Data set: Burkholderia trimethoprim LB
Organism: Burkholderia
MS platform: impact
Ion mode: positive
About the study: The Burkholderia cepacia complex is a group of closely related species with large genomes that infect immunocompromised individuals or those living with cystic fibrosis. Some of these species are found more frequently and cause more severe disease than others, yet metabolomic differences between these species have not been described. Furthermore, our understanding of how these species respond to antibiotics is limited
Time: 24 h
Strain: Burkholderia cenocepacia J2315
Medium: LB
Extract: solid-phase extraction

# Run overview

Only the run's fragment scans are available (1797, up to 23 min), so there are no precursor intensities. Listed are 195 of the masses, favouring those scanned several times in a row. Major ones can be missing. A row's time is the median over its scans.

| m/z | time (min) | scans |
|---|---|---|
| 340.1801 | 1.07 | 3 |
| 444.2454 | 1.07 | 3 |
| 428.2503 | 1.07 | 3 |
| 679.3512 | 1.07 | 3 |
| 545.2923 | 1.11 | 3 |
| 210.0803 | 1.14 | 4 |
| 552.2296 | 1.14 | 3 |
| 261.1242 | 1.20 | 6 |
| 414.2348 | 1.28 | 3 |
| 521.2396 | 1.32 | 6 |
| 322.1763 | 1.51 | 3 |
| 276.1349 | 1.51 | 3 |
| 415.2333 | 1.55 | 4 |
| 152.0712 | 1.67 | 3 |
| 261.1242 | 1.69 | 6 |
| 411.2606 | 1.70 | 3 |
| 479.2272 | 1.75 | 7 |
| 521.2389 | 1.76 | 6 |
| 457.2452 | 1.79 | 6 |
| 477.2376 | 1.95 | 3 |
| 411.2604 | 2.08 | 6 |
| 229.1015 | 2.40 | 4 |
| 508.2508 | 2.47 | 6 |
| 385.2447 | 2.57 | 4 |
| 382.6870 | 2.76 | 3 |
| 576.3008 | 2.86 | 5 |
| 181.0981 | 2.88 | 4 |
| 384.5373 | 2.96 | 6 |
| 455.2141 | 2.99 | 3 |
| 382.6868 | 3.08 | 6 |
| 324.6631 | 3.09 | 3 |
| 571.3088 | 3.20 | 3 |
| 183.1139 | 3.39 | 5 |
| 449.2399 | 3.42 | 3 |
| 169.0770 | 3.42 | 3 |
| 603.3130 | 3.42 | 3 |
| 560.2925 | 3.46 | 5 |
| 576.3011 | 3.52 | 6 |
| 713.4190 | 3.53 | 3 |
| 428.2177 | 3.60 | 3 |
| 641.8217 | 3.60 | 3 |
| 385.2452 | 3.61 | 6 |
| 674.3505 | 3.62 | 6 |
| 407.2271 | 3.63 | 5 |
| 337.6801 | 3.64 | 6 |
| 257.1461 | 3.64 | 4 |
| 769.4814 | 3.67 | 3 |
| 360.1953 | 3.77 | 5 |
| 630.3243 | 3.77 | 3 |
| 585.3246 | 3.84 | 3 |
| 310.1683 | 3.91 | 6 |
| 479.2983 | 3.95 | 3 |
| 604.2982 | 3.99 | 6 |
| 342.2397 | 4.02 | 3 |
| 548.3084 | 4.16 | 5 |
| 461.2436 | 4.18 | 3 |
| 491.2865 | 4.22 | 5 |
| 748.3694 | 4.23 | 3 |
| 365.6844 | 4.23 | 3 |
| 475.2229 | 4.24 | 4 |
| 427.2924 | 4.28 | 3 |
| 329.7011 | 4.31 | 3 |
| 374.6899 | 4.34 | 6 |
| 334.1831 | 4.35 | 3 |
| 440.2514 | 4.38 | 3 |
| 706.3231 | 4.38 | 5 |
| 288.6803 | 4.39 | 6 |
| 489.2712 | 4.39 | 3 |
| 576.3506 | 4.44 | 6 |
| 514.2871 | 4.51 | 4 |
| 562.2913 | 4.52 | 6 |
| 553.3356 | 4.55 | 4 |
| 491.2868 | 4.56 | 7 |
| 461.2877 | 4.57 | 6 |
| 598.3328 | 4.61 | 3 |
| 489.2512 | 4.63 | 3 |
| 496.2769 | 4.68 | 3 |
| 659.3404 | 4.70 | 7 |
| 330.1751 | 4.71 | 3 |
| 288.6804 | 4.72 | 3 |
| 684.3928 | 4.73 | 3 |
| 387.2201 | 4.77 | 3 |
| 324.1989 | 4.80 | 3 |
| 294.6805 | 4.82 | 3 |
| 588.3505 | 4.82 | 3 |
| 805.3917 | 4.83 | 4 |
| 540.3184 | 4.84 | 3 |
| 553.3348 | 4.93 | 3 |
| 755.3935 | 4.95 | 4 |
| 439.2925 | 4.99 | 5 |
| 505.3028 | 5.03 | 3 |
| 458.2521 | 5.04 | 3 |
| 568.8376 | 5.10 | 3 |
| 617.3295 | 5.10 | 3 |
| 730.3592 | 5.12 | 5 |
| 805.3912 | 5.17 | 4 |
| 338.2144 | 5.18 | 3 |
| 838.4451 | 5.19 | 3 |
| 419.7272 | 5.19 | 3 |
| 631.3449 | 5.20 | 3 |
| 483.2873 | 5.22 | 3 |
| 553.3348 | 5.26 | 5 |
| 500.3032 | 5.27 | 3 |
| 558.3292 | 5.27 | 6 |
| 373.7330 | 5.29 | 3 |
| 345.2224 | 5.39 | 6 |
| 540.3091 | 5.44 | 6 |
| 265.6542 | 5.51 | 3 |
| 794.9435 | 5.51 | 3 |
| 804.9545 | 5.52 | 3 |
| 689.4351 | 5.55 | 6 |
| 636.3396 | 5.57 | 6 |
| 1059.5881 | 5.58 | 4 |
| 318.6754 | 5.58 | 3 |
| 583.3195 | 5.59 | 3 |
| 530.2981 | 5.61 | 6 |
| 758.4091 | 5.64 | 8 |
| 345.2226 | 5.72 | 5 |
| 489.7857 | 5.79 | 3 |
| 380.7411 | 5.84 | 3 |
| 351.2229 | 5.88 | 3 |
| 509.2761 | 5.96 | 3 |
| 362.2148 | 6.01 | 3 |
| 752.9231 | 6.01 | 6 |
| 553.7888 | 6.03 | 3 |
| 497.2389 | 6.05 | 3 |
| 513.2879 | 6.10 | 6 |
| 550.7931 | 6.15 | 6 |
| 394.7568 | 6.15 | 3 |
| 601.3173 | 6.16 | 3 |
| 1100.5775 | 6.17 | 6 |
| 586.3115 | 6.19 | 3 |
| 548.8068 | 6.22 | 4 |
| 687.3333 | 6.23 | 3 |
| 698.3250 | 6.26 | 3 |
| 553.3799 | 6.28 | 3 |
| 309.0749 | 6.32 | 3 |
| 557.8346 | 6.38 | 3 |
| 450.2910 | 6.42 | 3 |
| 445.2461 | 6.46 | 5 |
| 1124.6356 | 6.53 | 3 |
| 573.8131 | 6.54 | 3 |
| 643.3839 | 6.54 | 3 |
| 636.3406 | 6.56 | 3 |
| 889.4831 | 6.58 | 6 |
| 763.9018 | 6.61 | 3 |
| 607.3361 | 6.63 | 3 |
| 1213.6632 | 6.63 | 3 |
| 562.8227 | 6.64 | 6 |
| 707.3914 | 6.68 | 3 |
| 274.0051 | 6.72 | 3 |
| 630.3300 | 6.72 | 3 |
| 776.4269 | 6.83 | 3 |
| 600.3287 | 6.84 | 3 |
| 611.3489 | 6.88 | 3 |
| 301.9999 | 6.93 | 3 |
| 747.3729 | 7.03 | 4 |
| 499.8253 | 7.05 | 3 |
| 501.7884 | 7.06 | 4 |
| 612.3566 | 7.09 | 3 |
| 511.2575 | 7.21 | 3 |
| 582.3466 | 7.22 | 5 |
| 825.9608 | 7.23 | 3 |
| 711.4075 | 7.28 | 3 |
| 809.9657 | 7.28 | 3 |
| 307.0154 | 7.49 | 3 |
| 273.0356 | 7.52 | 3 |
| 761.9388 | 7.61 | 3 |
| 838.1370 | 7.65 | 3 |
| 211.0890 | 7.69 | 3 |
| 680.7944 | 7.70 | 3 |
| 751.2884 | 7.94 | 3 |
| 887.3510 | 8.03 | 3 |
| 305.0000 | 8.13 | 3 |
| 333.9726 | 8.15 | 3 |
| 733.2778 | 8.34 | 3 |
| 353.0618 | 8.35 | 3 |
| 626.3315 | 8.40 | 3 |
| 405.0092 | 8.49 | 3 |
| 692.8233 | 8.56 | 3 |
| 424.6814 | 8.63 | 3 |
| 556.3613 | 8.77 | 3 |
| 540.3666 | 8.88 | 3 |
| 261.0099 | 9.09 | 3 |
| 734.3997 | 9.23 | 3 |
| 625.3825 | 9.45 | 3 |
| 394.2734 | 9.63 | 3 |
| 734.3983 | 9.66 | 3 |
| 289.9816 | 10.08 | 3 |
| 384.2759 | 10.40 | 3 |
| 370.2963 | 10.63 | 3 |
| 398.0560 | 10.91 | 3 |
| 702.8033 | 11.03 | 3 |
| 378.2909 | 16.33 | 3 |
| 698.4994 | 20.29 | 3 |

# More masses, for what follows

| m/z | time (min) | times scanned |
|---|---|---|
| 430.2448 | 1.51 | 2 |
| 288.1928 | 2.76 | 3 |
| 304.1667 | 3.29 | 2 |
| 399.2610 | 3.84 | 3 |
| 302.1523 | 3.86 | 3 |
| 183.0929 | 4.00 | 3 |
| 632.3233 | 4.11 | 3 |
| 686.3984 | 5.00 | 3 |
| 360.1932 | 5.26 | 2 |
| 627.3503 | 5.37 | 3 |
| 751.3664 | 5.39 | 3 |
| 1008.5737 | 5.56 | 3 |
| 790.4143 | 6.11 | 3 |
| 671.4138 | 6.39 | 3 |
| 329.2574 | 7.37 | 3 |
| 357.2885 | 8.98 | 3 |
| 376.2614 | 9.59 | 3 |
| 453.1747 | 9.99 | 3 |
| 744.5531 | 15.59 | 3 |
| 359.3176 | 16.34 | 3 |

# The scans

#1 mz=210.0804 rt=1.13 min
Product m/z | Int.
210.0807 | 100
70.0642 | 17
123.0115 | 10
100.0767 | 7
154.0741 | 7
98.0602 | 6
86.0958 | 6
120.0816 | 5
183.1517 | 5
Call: 3[N-Morpholino]propane sulfonic acid, O=S(=O)(O)CCCN1CCOCC1; C7H15NO4S, [M+H]+. No standard was run.
Peaks: 70.0642: C4H8N+ | 86.0958: C5H12N+ | 98.0602: C5H8NO+ | 100.0767: C5H10NO+ methylene-morpholinium | 123.0115: C3H7O3S+ loss of C4H9NO | 210.0807: C7H16NO4S+ precursor
Structure candidates for C7H15NO4S [M+H]+, most likely first: 3[N-Morpholino]propane sulfonic acid, O=S(=O)(O)CCCN1CCOCC1: 0.91 | something else: 0.09

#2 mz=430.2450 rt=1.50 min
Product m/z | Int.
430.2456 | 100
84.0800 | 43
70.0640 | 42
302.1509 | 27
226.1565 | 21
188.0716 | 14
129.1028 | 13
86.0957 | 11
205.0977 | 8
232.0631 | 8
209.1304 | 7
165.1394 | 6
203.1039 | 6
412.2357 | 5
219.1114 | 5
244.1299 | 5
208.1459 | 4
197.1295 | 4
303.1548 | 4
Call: Likely NCCCCC(N)C(=O)N1CCCC1C(=O)NC(Cc1c[nH]c2ccccc12)C(=O)O or a close isomer (C22H31N5O4, [M+H]+).
Peaks: 84.0800: C5H10N+ | 86.0957: C5H12N+ | 129.1028: C6H13N2O+ | 165.1394: C10H17N2+ | 188.0716: C11H10NO2+ | 197.1295: C10H17N2O2+ | 203.1039: C8H15N2O4+ | 205.0977: C11H13N2O2+ | 208.1459: C11H18N3O+ | 209.1304: C11H17N2O2+ | 219.1114: C7H15N4O4+ | 226.1565: C11H20N3O2+ | 244.1299: C10H18N3O4+ | 302.1509: C16H20N3O3+ | 412.2357: C22H30N5O3+ loss of H2O | 430.2456: C22H32N5O4+ precursor

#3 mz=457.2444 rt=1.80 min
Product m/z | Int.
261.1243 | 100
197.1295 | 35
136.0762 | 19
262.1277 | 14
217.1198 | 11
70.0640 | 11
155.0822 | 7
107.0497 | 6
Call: Tentatively Mabetailiamide, CC(C)C1NC(=O)C2CCCN2C(=O)C(Cc2ccc(O)cc2)NC(=O)C2CCCN2C1=O or a related isomer (C24H32N4O5, [M+H]+).
Peaks: 107.0497: C7H7O+ | 136.0762: C8H10NO+ | 155.0822: C7H11N2O2+ | 197.1295: C10H17N2O2+ | 217.1198: C9H17N2O4+ | 261.1243: C14H17N2O3+

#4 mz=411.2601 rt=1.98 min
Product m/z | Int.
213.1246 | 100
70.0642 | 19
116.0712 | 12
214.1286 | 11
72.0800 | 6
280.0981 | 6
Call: Likely CC(C)C(N)C(=O)NC(C(=O)N1CCCC1C(=O)N1CCCC1C(=O)O)C(C)C or a close isomer (C20H34N4O5, [M+H]+).
Peaks: 70.0642: C4H8N+ | 72.0800: C4H10N+ | 116.0712: C5H10NO2+ | 213.1246: C10H17N2O3+

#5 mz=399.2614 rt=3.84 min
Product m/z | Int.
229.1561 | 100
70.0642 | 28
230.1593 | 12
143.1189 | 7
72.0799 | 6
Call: Tentatively CCC(C)C(NC(=O)C1CCCN1C(=O)C(NC(=O)C(C)N)C(C)C)C(=O)O or a related isomer (C19H34N4O5, [M+H]+).
Peaks: 70.0642: C4H8N+ | 72.0799: C4H10N+ | 143.1189: C7H15N2O+
Structure candidates for C19H34N4O5 [M+H]+, most likely first: CCC(C)C(NC(=O)C1CCCN1C(=O)C(NC(=O)C(C)N)C(C)C)C(=O)O: 0.36 | CC(C)CC(NC(=O)C1CCCN1C(=O)C(NC(=O)C(C)N)C(C)C)C(=O)O (in silico): 0.03 | something else: 0.61

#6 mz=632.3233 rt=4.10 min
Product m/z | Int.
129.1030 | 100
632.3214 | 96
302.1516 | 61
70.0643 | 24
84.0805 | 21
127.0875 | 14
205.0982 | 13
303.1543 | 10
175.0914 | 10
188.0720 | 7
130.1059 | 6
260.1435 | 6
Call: Likely CSCCC(NC(=O)C(C)N)C(=O)NC(CCCCN)C(=O)N1CCCC1C(=O)NC(Cc1c[nH]c2ccccc12)C(=O)O or a close isomer (C30H45N7O6S, [M+H]+).
Peaks: 70.0643: C4H8N+ | 84.0805: C5H10N+ | 127.0875: C6H11N2O+ | 129.1030: C6H13N2O+ | 175.0914: C7H15N2OS+ | 205.0982: C11H13N2O2+ | 632.3214: C30H46N7O6S+ precursor

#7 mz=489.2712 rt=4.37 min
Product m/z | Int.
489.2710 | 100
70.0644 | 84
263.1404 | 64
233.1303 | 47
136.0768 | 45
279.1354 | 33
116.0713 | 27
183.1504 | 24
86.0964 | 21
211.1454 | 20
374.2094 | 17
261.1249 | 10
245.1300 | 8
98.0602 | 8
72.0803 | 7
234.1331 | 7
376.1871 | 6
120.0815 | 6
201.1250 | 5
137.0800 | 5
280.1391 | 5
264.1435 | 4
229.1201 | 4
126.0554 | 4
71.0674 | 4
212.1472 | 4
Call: Tentatively CC(C)CC(N)C(=O)N1CCCC1C(=O)NC(Cc1ccc(O)cc1)C(=O)N1CCCC1C(=O)O or a related isomer (C25H36N4O6, [M+H]+).
Peaks: 70.0644: C4H8N+ | 72.0803: C4H10N+ | 86.0964: C5H12N+ | 98.0602: C5H8NO+ | 116.0713: C5H10NO2+ | 120.0815: C8H10N+ | 126.0554: C6H8NO2+ | 136.0768: C8H10NO+ | 201.1250: C9H17N2O3+ | 211.1454: C11H19N2O2+ | 229.1201: C10H17N2O4+ | 233.1303: C13H17N2O2+ | 245.1300: C14H17N2O2+ | 261.1249: C14H17N2O3+ | 263.1404: C14H19N2O3+ | 279.1354: C14H19N2O4+ | 374.2094: C20H28N3O4+ | 376.1871: C19H26N3O5+ | 489.2710: C25H37N4O6+ precursor

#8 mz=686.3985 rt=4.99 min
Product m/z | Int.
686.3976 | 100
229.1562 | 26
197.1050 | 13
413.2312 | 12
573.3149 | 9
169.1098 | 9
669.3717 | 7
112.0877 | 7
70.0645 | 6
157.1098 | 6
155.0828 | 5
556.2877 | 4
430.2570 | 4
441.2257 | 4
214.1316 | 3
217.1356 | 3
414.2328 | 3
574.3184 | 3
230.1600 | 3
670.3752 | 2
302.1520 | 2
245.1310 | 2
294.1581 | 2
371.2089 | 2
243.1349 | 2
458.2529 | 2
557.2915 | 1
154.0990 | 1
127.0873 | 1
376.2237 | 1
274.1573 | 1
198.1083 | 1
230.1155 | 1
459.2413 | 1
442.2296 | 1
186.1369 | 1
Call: Tentatively CCC(C)C(NC(=O)C1CCCN1C(=O)C(Cc1ccccc1)NC(=O)C1CCCN1C(=O)CNC(=O)C(N)CCCNC(=N)N)C(=O)O or a related isomer (C33H51N9O7, [M+H]+). Class: Polypeptides.
Peaks: 70.0645: C4H8N+ | 112.0877: C5H10N3+ | 127.0873: C6H11N2O+ | 154.0990: C7H12N3O+ | 155.0828: C7H11N2O2+ | 157.1098: C6H13N4O+ | 169.1098: C7H13N4O+ | 186.1369: C7H16N5O+ | 197.1050: C8H13N4O2+ | 214.1316: C8H16N5O2+ | 217.1356: C13H17N2O+ | 302.1520: C16H20N3O3+ | 556.2877: C27H38N7O6+ | 573.3149: C27H41N8O6+ | 669.3717: C33H49N8O7+ loss of NH3 | 686.3976: C33H52N9O7+ precursor

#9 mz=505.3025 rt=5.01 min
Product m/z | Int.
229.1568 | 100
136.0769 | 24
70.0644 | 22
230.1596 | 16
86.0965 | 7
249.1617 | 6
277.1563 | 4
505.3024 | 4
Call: Tentatively CCC(C)C(NC(=O)C1CCCN1C(=O)C(NC(=O)C(N)Cc1ccc(O)cc1)C(C)CC)C(=O)O or a related isomer (C26H40N4O6, [M+H]+).
Peaks: 70.0644: C4H8N+ | 86.0965: C5H12N+ | 136.0769: C8H10NO+ | 249.1617: C14H21N2O2+ | 277.1563: C15H21N2O3+ | 505.3024: C26H41N4O6+ precursor

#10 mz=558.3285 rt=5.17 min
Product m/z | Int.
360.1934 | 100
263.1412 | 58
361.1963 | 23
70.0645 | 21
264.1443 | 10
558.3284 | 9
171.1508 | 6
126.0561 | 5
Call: Likely CC(C)C(N)C(=O)NC(C(=O)N1CCCC1C(=O)N1CCCC1C(=O)NC(Cc1ccccc1)C(=O)O)C(C)C or a close isomer (C29H43N5O6, [M+H]+).
Peaks: 70.0645: C4H8N+ | 126.0561: C6H8NO2+ | 171.1508: C9H19N2O+ | 263.1412: C14H19N2O3+ | 360.1934: C19H26N3O4+ | 558.3284: C29H44N5O6+ precursor

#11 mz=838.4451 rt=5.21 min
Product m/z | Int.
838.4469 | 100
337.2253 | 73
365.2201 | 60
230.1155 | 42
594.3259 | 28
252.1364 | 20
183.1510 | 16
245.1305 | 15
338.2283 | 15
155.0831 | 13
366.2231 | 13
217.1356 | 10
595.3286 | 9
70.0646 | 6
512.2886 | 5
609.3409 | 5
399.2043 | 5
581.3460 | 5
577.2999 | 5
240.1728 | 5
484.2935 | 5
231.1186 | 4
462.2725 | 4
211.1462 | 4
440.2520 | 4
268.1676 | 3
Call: Tentatively CCC(C)C(NC(=O)C1CCCN1C(=O)CNC(=O)C1CCCN1C(=O)C(Cc1ccccc1)NC(=O)C1CCCN1)C(=O)N1CCCC1C(=O)NC(CC(N)=O)C(=O)O or a related isomer (C41H59N9O10, [M+H]+).
Peaks: 70.0646: C4H8N+ | 155.0831: C7H11N2O2+ | 211.1462: C11H19N2O2+ | 217.1356: C13H17N2O+ | 240.1728: C12H22N3O2+ | 245.1305: C14H17N2O2+ | 252.1364: C12H18N3O3+ | 268.1676: C13H22N3O3+ | 838.4469: C41H60N9O10+ precursor

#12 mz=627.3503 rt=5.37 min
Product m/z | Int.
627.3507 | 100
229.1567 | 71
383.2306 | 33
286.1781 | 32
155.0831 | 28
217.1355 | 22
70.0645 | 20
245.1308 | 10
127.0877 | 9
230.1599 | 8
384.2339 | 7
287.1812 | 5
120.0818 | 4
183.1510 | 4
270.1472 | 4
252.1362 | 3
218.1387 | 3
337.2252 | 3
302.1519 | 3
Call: Likely Isoleucine, L-prolyl-phenylalanyl-prolylglycyl-prolyl-, CCC(C)C(NC(=O)C1CCCN1C(=O)CNC(=O)C1CCCN1C(=O)C(Cc1ccccc1)NC(=O)C1CCCN1)C(=O)O or a close isomer (C32H46N6O7, [M+H]+).
Peaks: 70.0645: C4H8N+ | 120.0818: C8H10N+ | 127.0877: C6H11N2O+ | 155.0831: C7H11N2O2+ | 217.1355: C13H17N2O+ | 245.1308: C14H17N2O2+ | 252.1362: C12H18N3O3+ | 270.1472: C12H20N3O4+ | 286.1781: C13H24N3O4+ | 302.1519: C16H20N3O3+ | 627.3507: C32H47N6O7+ precursor

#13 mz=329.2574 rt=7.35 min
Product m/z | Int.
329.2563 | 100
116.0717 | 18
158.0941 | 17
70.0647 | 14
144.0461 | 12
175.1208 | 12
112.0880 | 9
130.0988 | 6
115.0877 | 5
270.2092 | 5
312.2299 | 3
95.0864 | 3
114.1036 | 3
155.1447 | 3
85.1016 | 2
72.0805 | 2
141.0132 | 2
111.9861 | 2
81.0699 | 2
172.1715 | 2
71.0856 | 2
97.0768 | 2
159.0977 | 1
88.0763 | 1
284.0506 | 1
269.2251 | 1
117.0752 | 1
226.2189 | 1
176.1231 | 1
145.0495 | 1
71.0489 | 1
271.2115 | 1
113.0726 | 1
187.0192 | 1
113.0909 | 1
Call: C16H32N4O3, [M+H]+: C10:0 N-Acyl Arginine or an isomer (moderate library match). CCCCCCCCCC(=O)NC(CCCN=C(N)N)C(=O)O.
Peaks: 70.0647: C4H8N+ | 71.0489: C4H7O+ | 71.0856: C5H11+ | 72.0805: C4H10N+ | 81.0699: C6H9+ | 85.1016: C6H13+ | 88.0763: C4H10NO+ | 95.0864: C7H11+ | 97.0768: C5H9N2+ | 112.0880: C5H10N3+ | 113.0726: C5H9N2O+ | 114.1036: C5H12N3+ | 115.0877: C5H11N2O+ | 116.0717: C5H10NO2+ | 130.0988: C5H12N3O+ | 155.1447: C10H19O+ | 158.0941: C6H12N3O2+ | 172.1715: C10H22NO+ | 175.1208: C6H15N4O2+ | 226.2189: C14H28NO+ | 269.2251: C15H29N2O2+ loss of CH4N2O | 270.2092: C15H28NO3+ loss of CH5N3 | 312.2299: C16H30N3O3+ loss of NH3 | 329.2563: C16H33N4O3+ precursor

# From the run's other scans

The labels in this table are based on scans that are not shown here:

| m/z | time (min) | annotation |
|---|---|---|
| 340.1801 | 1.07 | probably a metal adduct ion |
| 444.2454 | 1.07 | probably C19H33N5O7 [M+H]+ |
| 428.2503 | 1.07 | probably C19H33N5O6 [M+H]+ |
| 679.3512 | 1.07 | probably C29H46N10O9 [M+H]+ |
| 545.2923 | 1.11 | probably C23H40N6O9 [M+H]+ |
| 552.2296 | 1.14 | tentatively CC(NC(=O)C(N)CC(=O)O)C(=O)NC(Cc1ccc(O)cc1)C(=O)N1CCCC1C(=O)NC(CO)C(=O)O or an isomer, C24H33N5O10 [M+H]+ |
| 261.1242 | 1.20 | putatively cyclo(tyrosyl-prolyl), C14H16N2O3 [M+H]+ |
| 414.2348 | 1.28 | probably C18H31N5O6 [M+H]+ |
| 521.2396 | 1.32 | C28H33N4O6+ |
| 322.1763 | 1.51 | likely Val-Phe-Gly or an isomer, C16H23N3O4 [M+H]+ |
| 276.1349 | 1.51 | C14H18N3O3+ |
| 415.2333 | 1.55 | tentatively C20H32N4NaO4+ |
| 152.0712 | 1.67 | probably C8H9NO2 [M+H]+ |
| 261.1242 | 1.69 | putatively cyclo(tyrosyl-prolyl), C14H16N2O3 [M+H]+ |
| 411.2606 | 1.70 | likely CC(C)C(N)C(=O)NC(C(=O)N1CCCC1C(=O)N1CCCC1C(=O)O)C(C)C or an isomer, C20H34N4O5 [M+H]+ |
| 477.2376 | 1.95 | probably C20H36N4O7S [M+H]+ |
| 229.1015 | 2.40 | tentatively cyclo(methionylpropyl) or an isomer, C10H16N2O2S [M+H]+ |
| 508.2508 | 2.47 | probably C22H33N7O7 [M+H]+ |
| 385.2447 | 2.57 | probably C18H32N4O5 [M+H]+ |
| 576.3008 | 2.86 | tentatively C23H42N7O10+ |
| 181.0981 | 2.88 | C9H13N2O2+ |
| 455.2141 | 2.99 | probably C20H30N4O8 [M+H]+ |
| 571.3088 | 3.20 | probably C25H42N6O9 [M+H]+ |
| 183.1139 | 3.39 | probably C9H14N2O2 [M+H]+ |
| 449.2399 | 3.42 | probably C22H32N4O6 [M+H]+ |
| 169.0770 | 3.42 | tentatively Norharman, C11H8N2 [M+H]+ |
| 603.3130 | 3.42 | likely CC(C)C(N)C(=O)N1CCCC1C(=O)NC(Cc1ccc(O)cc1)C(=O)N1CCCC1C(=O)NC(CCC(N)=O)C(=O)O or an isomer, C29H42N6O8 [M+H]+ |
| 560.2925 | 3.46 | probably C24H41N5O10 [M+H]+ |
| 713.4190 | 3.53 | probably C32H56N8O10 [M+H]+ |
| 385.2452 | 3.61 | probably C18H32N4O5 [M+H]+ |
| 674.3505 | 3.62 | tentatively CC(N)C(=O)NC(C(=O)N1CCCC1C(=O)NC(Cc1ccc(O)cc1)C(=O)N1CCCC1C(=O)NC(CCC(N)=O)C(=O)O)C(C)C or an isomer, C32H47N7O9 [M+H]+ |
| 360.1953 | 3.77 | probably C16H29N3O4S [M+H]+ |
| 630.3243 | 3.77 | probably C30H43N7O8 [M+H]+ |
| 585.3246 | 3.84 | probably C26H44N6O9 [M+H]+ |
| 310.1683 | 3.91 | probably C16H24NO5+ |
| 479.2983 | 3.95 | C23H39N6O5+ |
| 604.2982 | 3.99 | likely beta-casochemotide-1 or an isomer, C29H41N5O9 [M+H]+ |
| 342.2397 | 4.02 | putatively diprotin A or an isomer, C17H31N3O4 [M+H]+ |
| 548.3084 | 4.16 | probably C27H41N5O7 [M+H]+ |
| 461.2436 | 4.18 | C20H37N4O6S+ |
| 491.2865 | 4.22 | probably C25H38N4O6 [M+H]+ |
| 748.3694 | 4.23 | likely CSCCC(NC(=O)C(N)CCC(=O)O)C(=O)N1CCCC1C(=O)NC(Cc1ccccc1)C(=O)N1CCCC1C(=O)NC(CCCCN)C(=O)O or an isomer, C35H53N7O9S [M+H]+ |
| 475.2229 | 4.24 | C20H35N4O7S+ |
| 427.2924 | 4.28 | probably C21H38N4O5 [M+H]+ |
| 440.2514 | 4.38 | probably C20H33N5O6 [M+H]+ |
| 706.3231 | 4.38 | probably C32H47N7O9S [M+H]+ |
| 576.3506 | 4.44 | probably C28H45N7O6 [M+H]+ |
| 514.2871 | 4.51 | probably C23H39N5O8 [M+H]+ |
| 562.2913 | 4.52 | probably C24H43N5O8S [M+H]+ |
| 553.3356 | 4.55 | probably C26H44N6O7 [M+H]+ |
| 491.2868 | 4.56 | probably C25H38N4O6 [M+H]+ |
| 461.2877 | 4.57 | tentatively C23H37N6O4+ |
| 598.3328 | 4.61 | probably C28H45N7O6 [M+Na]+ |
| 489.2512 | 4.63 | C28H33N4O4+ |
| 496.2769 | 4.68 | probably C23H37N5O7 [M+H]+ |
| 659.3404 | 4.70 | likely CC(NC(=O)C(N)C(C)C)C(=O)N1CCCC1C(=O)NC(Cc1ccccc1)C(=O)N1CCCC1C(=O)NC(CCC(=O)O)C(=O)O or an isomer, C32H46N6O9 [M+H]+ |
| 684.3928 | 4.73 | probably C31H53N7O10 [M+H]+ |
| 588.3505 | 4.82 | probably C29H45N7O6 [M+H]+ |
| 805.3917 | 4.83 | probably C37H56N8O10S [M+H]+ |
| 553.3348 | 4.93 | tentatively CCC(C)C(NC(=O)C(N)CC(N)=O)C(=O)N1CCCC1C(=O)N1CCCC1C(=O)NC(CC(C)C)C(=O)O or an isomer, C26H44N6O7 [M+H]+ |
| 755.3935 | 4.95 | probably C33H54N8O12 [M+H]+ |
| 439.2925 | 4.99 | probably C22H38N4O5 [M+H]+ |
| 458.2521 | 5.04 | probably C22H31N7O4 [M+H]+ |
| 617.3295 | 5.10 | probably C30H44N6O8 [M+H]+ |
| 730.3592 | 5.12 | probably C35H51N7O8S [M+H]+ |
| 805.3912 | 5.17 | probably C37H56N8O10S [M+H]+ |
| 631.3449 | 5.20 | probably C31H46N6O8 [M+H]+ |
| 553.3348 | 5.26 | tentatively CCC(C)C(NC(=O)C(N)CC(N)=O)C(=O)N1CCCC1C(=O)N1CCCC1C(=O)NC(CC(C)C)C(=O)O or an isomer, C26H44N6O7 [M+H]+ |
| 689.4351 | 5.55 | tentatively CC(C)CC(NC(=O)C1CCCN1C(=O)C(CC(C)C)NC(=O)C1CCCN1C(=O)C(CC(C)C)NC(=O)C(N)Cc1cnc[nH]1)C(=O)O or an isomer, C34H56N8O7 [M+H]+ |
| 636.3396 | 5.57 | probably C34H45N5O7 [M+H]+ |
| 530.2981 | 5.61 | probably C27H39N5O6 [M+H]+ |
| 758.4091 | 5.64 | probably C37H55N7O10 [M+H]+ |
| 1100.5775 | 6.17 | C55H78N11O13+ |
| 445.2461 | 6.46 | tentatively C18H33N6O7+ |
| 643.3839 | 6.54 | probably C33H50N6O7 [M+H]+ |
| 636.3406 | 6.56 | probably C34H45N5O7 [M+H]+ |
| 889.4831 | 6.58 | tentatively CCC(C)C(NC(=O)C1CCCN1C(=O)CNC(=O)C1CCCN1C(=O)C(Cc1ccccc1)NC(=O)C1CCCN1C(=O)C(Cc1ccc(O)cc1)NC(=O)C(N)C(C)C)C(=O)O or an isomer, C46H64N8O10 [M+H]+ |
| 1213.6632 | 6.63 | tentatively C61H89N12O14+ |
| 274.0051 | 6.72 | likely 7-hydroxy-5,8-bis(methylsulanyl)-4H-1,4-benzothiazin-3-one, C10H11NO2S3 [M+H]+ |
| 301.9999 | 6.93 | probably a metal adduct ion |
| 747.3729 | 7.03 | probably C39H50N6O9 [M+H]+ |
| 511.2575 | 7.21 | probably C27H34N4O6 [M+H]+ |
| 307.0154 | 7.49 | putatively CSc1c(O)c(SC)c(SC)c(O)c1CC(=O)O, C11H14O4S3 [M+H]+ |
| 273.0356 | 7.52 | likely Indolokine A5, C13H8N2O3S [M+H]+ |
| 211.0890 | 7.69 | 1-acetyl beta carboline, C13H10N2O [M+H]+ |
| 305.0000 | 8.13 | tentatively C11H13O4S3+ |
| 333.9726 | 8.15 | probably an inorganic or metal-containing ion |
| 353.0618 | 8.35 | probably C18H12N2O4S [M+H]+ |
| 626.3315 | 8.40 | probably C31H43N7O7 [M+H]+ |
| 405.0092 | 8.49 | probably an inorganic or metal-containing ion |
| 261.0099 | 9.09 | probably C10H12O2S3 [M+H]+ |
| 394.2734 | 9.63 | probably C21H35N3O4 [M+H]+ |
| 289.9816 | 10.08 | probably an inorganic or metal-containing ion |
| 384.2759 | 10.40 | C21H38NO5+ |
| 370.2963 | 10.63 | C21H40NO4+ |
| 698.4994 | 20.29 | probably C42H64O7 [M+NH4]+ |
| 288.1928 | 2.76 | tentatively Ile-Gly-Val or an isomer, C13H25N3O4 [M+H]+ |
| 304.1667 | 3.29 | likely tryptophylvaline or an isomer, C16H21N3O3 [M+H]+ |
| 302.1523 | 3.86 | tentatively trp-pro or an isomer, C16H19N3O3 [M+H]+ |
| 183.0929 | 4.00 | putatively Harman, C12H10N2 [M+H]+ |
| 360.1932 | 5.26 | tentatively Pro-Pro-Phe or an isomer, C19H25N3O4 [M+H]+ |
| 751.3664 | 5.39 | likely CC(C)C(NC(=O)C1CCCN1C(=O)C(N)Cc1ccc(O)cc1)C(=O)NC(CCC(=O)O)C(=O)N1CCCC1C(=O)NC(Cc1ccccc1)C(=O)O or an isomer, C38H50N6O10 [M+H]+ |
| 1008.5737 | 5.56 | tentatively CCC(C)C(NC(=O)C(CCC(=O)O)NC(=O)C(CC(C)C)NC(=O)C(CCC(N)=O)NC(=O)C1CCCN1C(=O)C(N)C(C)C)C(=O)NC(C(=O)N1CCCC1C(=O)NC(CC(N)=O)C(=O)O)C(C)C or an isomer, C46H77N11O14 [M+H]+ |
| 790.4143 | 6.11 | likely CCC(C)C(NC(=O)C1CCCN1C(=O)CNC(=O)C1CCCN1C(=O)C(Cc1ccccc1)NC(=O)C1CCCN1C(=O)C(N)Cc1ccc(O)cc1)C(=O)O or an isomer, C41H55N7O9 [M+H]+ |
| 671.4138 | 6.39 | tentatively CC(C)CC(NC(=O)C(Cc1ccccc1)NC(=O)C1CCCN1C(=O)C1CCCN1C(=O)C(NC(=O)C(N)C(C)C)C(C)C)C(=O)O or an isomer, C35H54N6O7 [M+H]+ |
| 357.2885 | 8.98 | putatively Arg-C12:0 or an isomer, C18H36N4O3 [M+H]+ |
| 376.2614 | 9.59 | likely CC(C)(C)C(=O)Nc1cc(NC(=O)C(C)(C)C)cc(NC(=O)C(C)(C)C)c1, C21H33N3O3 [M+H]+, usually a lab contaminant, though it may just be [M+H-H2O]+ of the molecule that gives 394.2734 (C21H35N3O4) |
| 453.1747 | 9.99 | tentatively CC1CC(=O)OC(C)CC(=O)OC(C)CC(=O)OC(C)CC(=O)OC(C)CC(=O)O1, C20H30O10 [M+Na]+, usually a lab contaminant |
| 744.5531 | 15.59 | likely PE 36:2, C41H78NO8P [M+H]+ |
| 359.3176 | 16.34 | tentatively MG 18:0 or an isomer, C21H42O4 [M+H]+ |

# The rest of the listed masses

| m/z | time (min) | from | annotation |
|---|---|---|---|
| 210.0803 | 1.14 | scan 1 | 3[N-Morpholino]propane sulfonic acid, C7H15NO4S [M+H]+, usually a lab contaminant |
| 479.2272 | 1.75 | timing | probably [M+Na]+ of the molecule that gives 457.2452 (tentatively Mabetailiamide or an isomer) |
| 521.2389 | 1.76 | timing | probably [2M+H]+ of the molecule that gives 261.1242 (putatively cyclo(tyrosyl-prolyl)) |
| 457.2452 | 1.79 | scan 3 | tentatively Mabetailiamide or an isomer, C24H32N4O5 [M+H]+ |
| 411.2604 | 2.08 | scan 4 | likely CC(C)C(N)C(=O)NC(C(=O)N1CCCC1C(=O)N1CCCC1C(=O)O)C(C)C or an isomer, C20H34N4O5 [M+H]+ |
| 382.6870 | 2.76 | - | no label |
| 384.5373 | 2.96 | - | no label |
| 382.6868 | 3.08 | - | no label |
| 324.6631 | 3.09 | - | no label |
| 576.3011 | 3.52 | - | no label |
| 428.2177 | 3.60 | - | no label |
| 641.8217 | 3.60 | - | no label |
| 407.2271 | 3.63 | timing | probably [M+Na]+ of the molecule that gives 385.2452 (C18H32N4O5) |
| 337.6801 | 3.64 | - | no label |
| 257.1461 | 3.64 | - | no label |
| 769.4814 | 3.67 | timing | probably [2M+H]+ of the molecule that gives 385.2452 (C18H32N4O5) |
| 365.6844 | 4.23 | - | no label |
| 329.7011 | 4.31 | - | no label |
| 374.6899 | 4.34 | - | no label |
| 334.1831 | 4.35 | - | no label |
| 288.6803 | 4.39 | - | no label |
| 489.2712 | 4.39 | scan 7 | tentatively CC(C)CC(N)C(=O)N1CCCC1C(=O)NC(Cc1ccc(O)cc1)C(=O)N1CCCC1C(=O)O or an isomer, C25H36N4O6 [M+H]+ |
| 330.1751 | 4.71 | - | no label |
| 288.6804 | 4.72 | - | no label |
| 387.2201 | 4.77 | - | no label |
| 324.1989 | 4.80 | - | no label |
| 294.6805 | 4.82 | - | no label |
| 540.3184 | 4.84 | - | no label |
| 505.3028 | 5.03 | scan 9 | tentatively CCC(C)C(NC(=O)C1CCCN1C(=O)C(NC(=O)C(N)Cc1ccc(O)cc1)C(C)CC)C(=O)O or an isomer, C26H40N4O6 [M+H]+ |
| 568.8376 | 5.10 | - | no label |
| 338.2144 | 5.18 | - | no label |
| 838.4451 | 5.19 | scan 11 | tentatively CCC(C)C(NC(=O)C1CCCN1C(=O)CNC(=O)C1CCCN1C(=O)C(Cc1ccccc1)NC(=O)C1CCCN1)C(=O)N1CCCC1C(=O)NC(CC(N)=O)C(=O)O or an isomer, C41H59N9O10 [M+H]+ |
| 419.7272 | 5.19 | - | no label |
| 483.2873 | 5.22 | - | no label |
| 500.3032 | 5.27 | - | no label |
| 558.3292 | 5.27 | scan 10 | likely CC(C)C(N)C(=O)NC(C(=O)N1CCCC1C(=O)N1CCCC1C(=O)NC(Cc1ccccc1)C(=O)O)C(C)C or an isomer, C29H43N5O6 [M+H]+ |
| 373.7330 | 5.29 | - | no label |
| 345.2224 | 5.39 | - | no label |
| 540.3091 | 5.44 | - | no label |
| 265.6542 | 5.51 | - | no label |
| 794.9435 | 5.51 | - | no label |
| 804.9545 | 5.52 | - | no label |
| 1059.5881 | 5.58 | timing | probably [2M+H]+ of the molecule that gives 530.2981 (C27H39N5O6) |
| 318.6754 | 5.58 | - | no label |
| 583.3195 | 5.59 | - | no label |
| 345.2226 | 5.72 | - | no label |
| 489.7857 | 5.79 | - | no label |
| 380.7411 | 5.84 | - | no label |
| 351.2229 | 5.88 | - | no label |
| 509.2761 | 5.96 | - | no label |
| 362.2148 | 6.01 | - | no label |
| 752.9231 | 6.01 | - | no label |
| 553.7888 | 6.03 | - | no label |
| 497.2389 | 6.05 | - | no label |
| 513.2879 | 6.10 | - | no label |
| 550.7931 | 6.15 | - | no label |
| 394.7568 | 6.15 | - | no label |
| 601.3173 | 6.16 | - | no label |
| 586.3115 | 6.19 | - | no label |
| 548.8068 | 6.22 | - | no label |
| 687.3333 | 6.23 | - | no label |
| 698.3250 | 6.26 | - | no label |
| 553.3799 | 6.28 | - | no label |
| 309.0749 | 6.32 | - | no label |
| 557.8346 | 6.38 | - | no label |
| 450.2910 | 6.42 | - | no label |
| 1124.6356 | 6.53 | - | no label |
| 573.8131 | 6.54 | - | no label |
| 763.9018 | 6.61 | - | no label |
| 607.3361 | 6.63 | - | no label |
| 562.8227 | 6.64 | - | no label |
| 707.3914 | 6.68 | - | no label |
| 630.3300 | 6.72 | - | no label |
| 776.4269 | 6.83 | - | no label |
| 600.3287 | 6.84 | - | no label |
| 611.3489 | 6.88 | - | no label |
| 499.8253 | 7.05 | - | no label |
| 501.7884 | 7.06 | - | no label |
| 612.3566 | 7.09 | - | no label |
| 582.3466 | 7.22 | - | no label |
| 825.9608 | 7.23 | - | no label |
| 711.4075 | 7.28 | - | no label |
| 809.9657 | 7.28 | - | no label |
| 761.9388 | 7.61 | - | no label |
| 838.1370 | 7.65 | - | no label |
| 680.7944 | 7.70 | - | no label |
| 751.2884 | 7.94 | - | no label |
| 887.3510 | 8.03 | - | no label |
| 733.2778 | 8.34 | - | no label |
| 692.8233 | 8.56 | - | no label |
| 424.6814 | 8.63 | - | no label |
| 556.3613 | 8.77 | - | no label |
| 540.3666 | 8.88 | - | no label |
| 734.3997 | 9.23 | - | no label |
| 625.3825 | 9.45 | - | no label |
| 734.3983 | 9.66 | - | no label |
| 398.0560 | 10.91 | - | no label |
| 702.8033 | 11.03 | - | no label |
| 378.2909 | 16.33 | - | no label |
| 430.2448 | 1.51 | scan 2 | likely NCCCCC(N)C(=O)N1CCCC1C(=O)NC(Cc1c[nH]c2ccccc12)C(=O)O or an isomer, C22H31N5O4 [M+H]+ |
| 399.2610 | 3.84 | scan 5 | tentatively CCC(C)C(NC(=O)C1CCCN1C(=O)C(NC(=O)C(C)N)C(C)C)C(=O)O or an isomer, C19H34N4O5 [M+H]+ |
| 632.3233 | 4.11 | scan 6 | likely CSCCC(NC(=O)C(C)N)C(=O)NC(CCCCN)C(=O)N1CCCC1C(=O)NC(Cc1c[nH]c2ccccc12)C(=O)O or an isomer, C30H45N7O6S [M+H]+ |
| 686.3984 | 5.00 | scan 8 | tentatively CCC(C)C(NC(=O)C1CCCN1C(=O)C(Cc1ccccc1)NC(=O)C1CCCN1C(=O)CNC(=O)C(N)CCCNC(=N)N)C(=O)O or an isomer, C33H51N9O7 [M+H]+ |
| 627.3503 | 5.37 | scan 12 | likely Isoleucine, L-prolyl-phenylalanyl-prolylglycyl-prolyl- or an isomer, C32H46N6O7 [M+H]+ |
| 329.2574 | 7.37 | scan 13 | tentatively C10:0 N-Acyl Arginine or an isomer, C16H32N4O3 [M+H]+ |

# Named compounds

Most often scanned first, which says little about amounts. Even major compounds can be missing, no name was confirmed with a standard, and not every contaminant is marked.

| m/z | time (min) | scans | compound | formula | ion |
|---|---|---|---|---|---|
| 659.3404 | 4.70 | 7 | likely CC(NC(=O)C(N)C(C)C)C(=O)N1CCCC1C(=O)NC(Cc1ccccc1)C(=O)N1CCCC1C(=O)NC(CCC(=O)O)C(=O)O or an isomer | C32H46N6O9 | [M+H]+ |
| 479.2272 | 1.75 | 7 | tentatively Mabetailiamide or an isomer | C24H32N4O5 | probably [M+Na]+ |
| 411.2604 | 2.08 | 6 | likely CC(C)C(N)C(=O)NC(C(=O)N1CCCC1C(=O)N1CCCC1C(=O)O)C(C)C or an isomer | C20H34N4O5 | [M+H]+ |
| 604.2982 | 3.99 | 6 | likely beta-casochemotide-1 or an isomer | C29H41N5O9 | [M+H]+ |
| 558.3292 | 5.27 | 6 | likely CC(C)C(N)C(=O)NC(C(=O)N1CCCC1C(=O)N1CCCC1C(=O)NC(Cc1ccccc1)C(=O)O)C(C)C or an isomer | C29H43N5O6 | [M+H]+ |
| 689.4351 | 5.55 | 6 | tentatively CC(C)CC(NC(=O)C1CCCN1C(=O)C(CC(C)C)NC(=O)C1CCCN1C(=O)C(CC(C)C)NC(=O)C(N)Cc1cnc[nH]1)C(=O)O or an isomer | C34H56N8O7 | [M+H]+ |
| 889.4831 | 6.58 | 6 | tentatively CCC(C)C(NC(=O)C1CCCN1C(=O)CNC(=O)C1CCCN1C(=O)C(Cc1ccccc1)NC(=O)C1CCCN1C(=O)C(Cc1ccc(O)cc1)NC(=O)C(N)C(C)C)C(=O)O or an isomer | C46H64N8O10 | [M+H]+ |
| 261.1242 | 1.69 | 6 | putatively cyclo(tyrosyl-prolyl) | C14H16N2O3 | [M+H]+ |
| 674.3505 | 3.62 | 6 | tentatively CC(N)C(=O)NC(C(=O)N1CCCC1C(=O)NC(Cc1ccc(O)cc1)C(=O)N1CCCC1C(=O)NC(CCC(N)=O)C(=O)O)C(C)C or an isomer | C32H47N7O9 | [M+H]+ |
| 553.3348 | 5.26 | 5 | tentatively CCC(C)C(NC(=O)C(N)CC(N)=O)C(=O)N1CCCC1C(=O)N1CCCC1C(=O)NC(CC(C)C)C(=O)O or an isomer | C26H44N6O7 | [M+H]+ |
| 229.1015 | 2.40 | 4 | tentatively cyclo(methionylpropyl) or an isomer | C10H16N2O2S | [M+H]+ |
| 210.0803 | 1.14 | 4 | 3[N-Morpholino]propane sulfonic acid, usually a lab contaminant | C7H15NO4S | [M+H]+ |
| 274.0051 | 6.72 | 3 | likely 7-hydroxy-5,8-bis(methylsulanyl)-4H-1,4-benzothiazin-3-one | C10H11NO2S3 | [M+H]+ |
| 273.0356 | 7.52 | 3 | likely Indolokine A5 | C13H8N2O3S | [M+H]+ |
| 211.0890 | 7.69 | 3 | 1-acetyl beta carboline | C13H10N2O | [M+H]+ |
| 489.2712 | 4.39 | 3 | tentatively CC(C)CC(N)C(=O)N1CCCC1C(=O)NC(Cc1ccc(O)cc1)C(=O)N1CCCC1C(=O)O or an isomer | C25H36N4O6 | [M+H]+ |
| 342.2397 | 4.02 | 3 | putatively diprotin A or an isomer | C17H31N3O4 | [M+H]+ |
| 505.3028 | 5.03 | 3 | tentatively CCC(C)C(NC(=O)C1CCCN1C(=O)C(NC(=O)C(N)Cc1ccc(O)cc1)C(C)CC)C(=O)O or an isomer | C26H40N4O6 | [M+H]+ |
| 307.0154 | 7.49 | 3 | putatively CSc1c(O)c(SC)c(SC)c(O)c1CC(=O)O | C11H14O4S3 | [M+H]+ |
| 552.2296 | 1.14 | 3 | tentatively CC(NC(=O)C(N)CC(=O)O)C(=O)NC(Cc1ccc(O)cc1)C(=O)N1CCCC1C(=O)NC(CO)C(=O)O or an isomer | C24H33N5O10 | [M+H]+ |
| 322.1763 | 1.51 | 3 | likely Val-Phe-Gly or an isomer | C16H23N3O4 | [M+H]+ |
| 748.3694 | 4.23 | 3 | likely CSCCC(NC(=O)C(N)CCC(=O)O)C(=O)N1CCCC1C(=O)NC(Cc1ccccc1)C(=O)N1CCCC1C(=O)NC(CCCCN)C(=O)O or an isomer | C35H53N7O9S | [M+H]+ |
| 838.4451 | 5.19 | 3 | tentatively CCC(C)C(NC(=O)C1CCCN1C(=O)CNC(=O)C1CCCN1C(=O)C(Cc1ccccc1)NC(=O)C1CCCN1)C(=O)N1CCCC1C(=O)NC(CC(N)=O)C(=O)O or an isomer | C41H59N9O10 | [M+H]+ |
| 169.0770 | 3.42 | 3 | tentatively Norharman | C11H8N2 | [M+H]+ |
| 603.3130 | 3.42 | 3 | likely CC(C)C(N)C(=O)N1CCCC1C(=O)NC(Cc1ccc(O)cc1)C(=O)N1CCCC1C(=O)NC(CCC(N)=O)C(=O)O or an isomer | C29H42N6O8 | [M+H]+ |
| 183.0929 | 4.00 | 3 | putatively Harman | C12H10N2 | [M+H]+ |
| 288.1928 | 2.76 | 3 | tentatively Ile-Gly-Val or an isomer | C13H25N3O4 | [M+H]+ |
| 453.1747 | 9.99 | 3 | tentatively CC1CC(=O)OC(C)CC(=O)OC(C)CC(=O)OC(C)CC(=O)OC(C)CC(=O)O1, usually a lab contaminant | C20H30O10 | [M+Na]+ |
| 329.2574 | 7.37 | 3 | tentatively C10:0 N-Acyl Arginine or an isomer | C16H32N4O3 | [M+H]+ |
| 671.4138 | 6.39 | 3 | tentatively CC(C)CC(NC(=O)C(Cc1ccccc1)NC(=O)C1CCCN1C(=O)C1CCCN1C(=O)C(NC(=O)C(N)C(C)C)C(C)C)C(=O)O or an isomer | C35H54N6O7 | [M+H]+ |
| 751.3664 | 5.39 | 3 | likely CC(C)C(NC(=O)C1CCCN1C(=O)C(N)Cc1ccc(O)cc1)C(=O)NC(CCC(=O)O)C(=O)N1CCCC1C(=O)NC(Cc1ccccc1)C(=O)O or an isomer | C38H50N6O10 | [M+H]+ |
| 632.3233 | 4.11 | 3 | likely CSCCC(NC(=O)C(C)N)C(=O)NC(CCCCN)C(=O)N1CCCC1C(=O)NC(Cc1c[nH]c2ccccc12)C(=O)O or an isomer | C30H45N7O6S | [M+H]+ |
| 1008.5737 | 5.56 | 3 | tentatively CCC(C)C(NC(=O)C(CCC(=O)O)NC(=O)C(CC(C)C)NC(=O)C(CCC(N)=O)NC(=O)C1CCCN1C(=O)C(N)C(C)C)C(=O)NC(C(=O)N1CCCC1C(=O)NC(CC(N)=O)C(=O)O)C(C)C or an isomer | C46H77N11O14 | [M+H]+ |
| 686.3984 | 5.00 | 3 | tentatively CCC(C)C(NC(=O)C1CCCN1C(=O)C(Cc1ccccc1)NC(=O)C1CCCN1C(=O)CNC(=O)C(N)CCCNC(=N)N)C(=O)O or an isomer | C33H51N9O7 | [M+H]+ |
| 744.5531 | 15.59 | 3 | likely PE 36:2 | C41H78NO8P | [M+H]+ |
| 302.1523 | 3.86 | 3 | tentatively trp-pro or an isomer | C16H19N3O3 | [M+H]+ |
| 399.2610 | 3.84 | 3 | tentatively CCC(C)C(NC(=O)C1CCCN1C(=O)C(NC(=O)C(C)N)C(C)C)C(=O)O or an isomer | C19H34N4O5 | [M+H]+ |
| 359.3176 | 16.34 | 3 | tentatively MG 18:0 or an isomer | C21H42O4 | [M+H]+ |
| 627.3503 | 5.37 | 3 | likely Isoleucine, L-prolyl-phenylalanyl-prolylglycyl-prolyl- or an isomer | C32H46N6O7 | [M+H]+ |
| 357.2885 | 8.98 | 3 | putatively Arg-C12:0 or an isomer | C18H36N4O3 | [M+H]+ |
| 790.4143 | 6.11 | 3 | likely CCC(C)C(NC(=O)C1CCCN1C(=O)CNC(=O)C1CCCN1C(=O)C(Cc1ccccc1)NC(=O)C1CCCN1C(=O)C(N)Cc1ccc(O)cc1)C(=O)O or an isomer | C41H55N7O9 | [M+H]+ |
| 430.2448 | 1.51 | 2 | likely NCCCCC(N)C(=O)N1CCCC1C(=O)NC(Cc1c[nH]c2ccccc12)C(=O)O or an isomer | C22H31N5O4 | [M+H]+ |
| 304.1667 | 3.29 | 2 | likely tryptophylvaline or an isomer | C16H21N3O3 | [M+H]+ |
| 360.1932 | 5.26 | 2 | tentatively Pro-Pro-Phe or an isomer | C19H25N3O4 | [M+H]+ |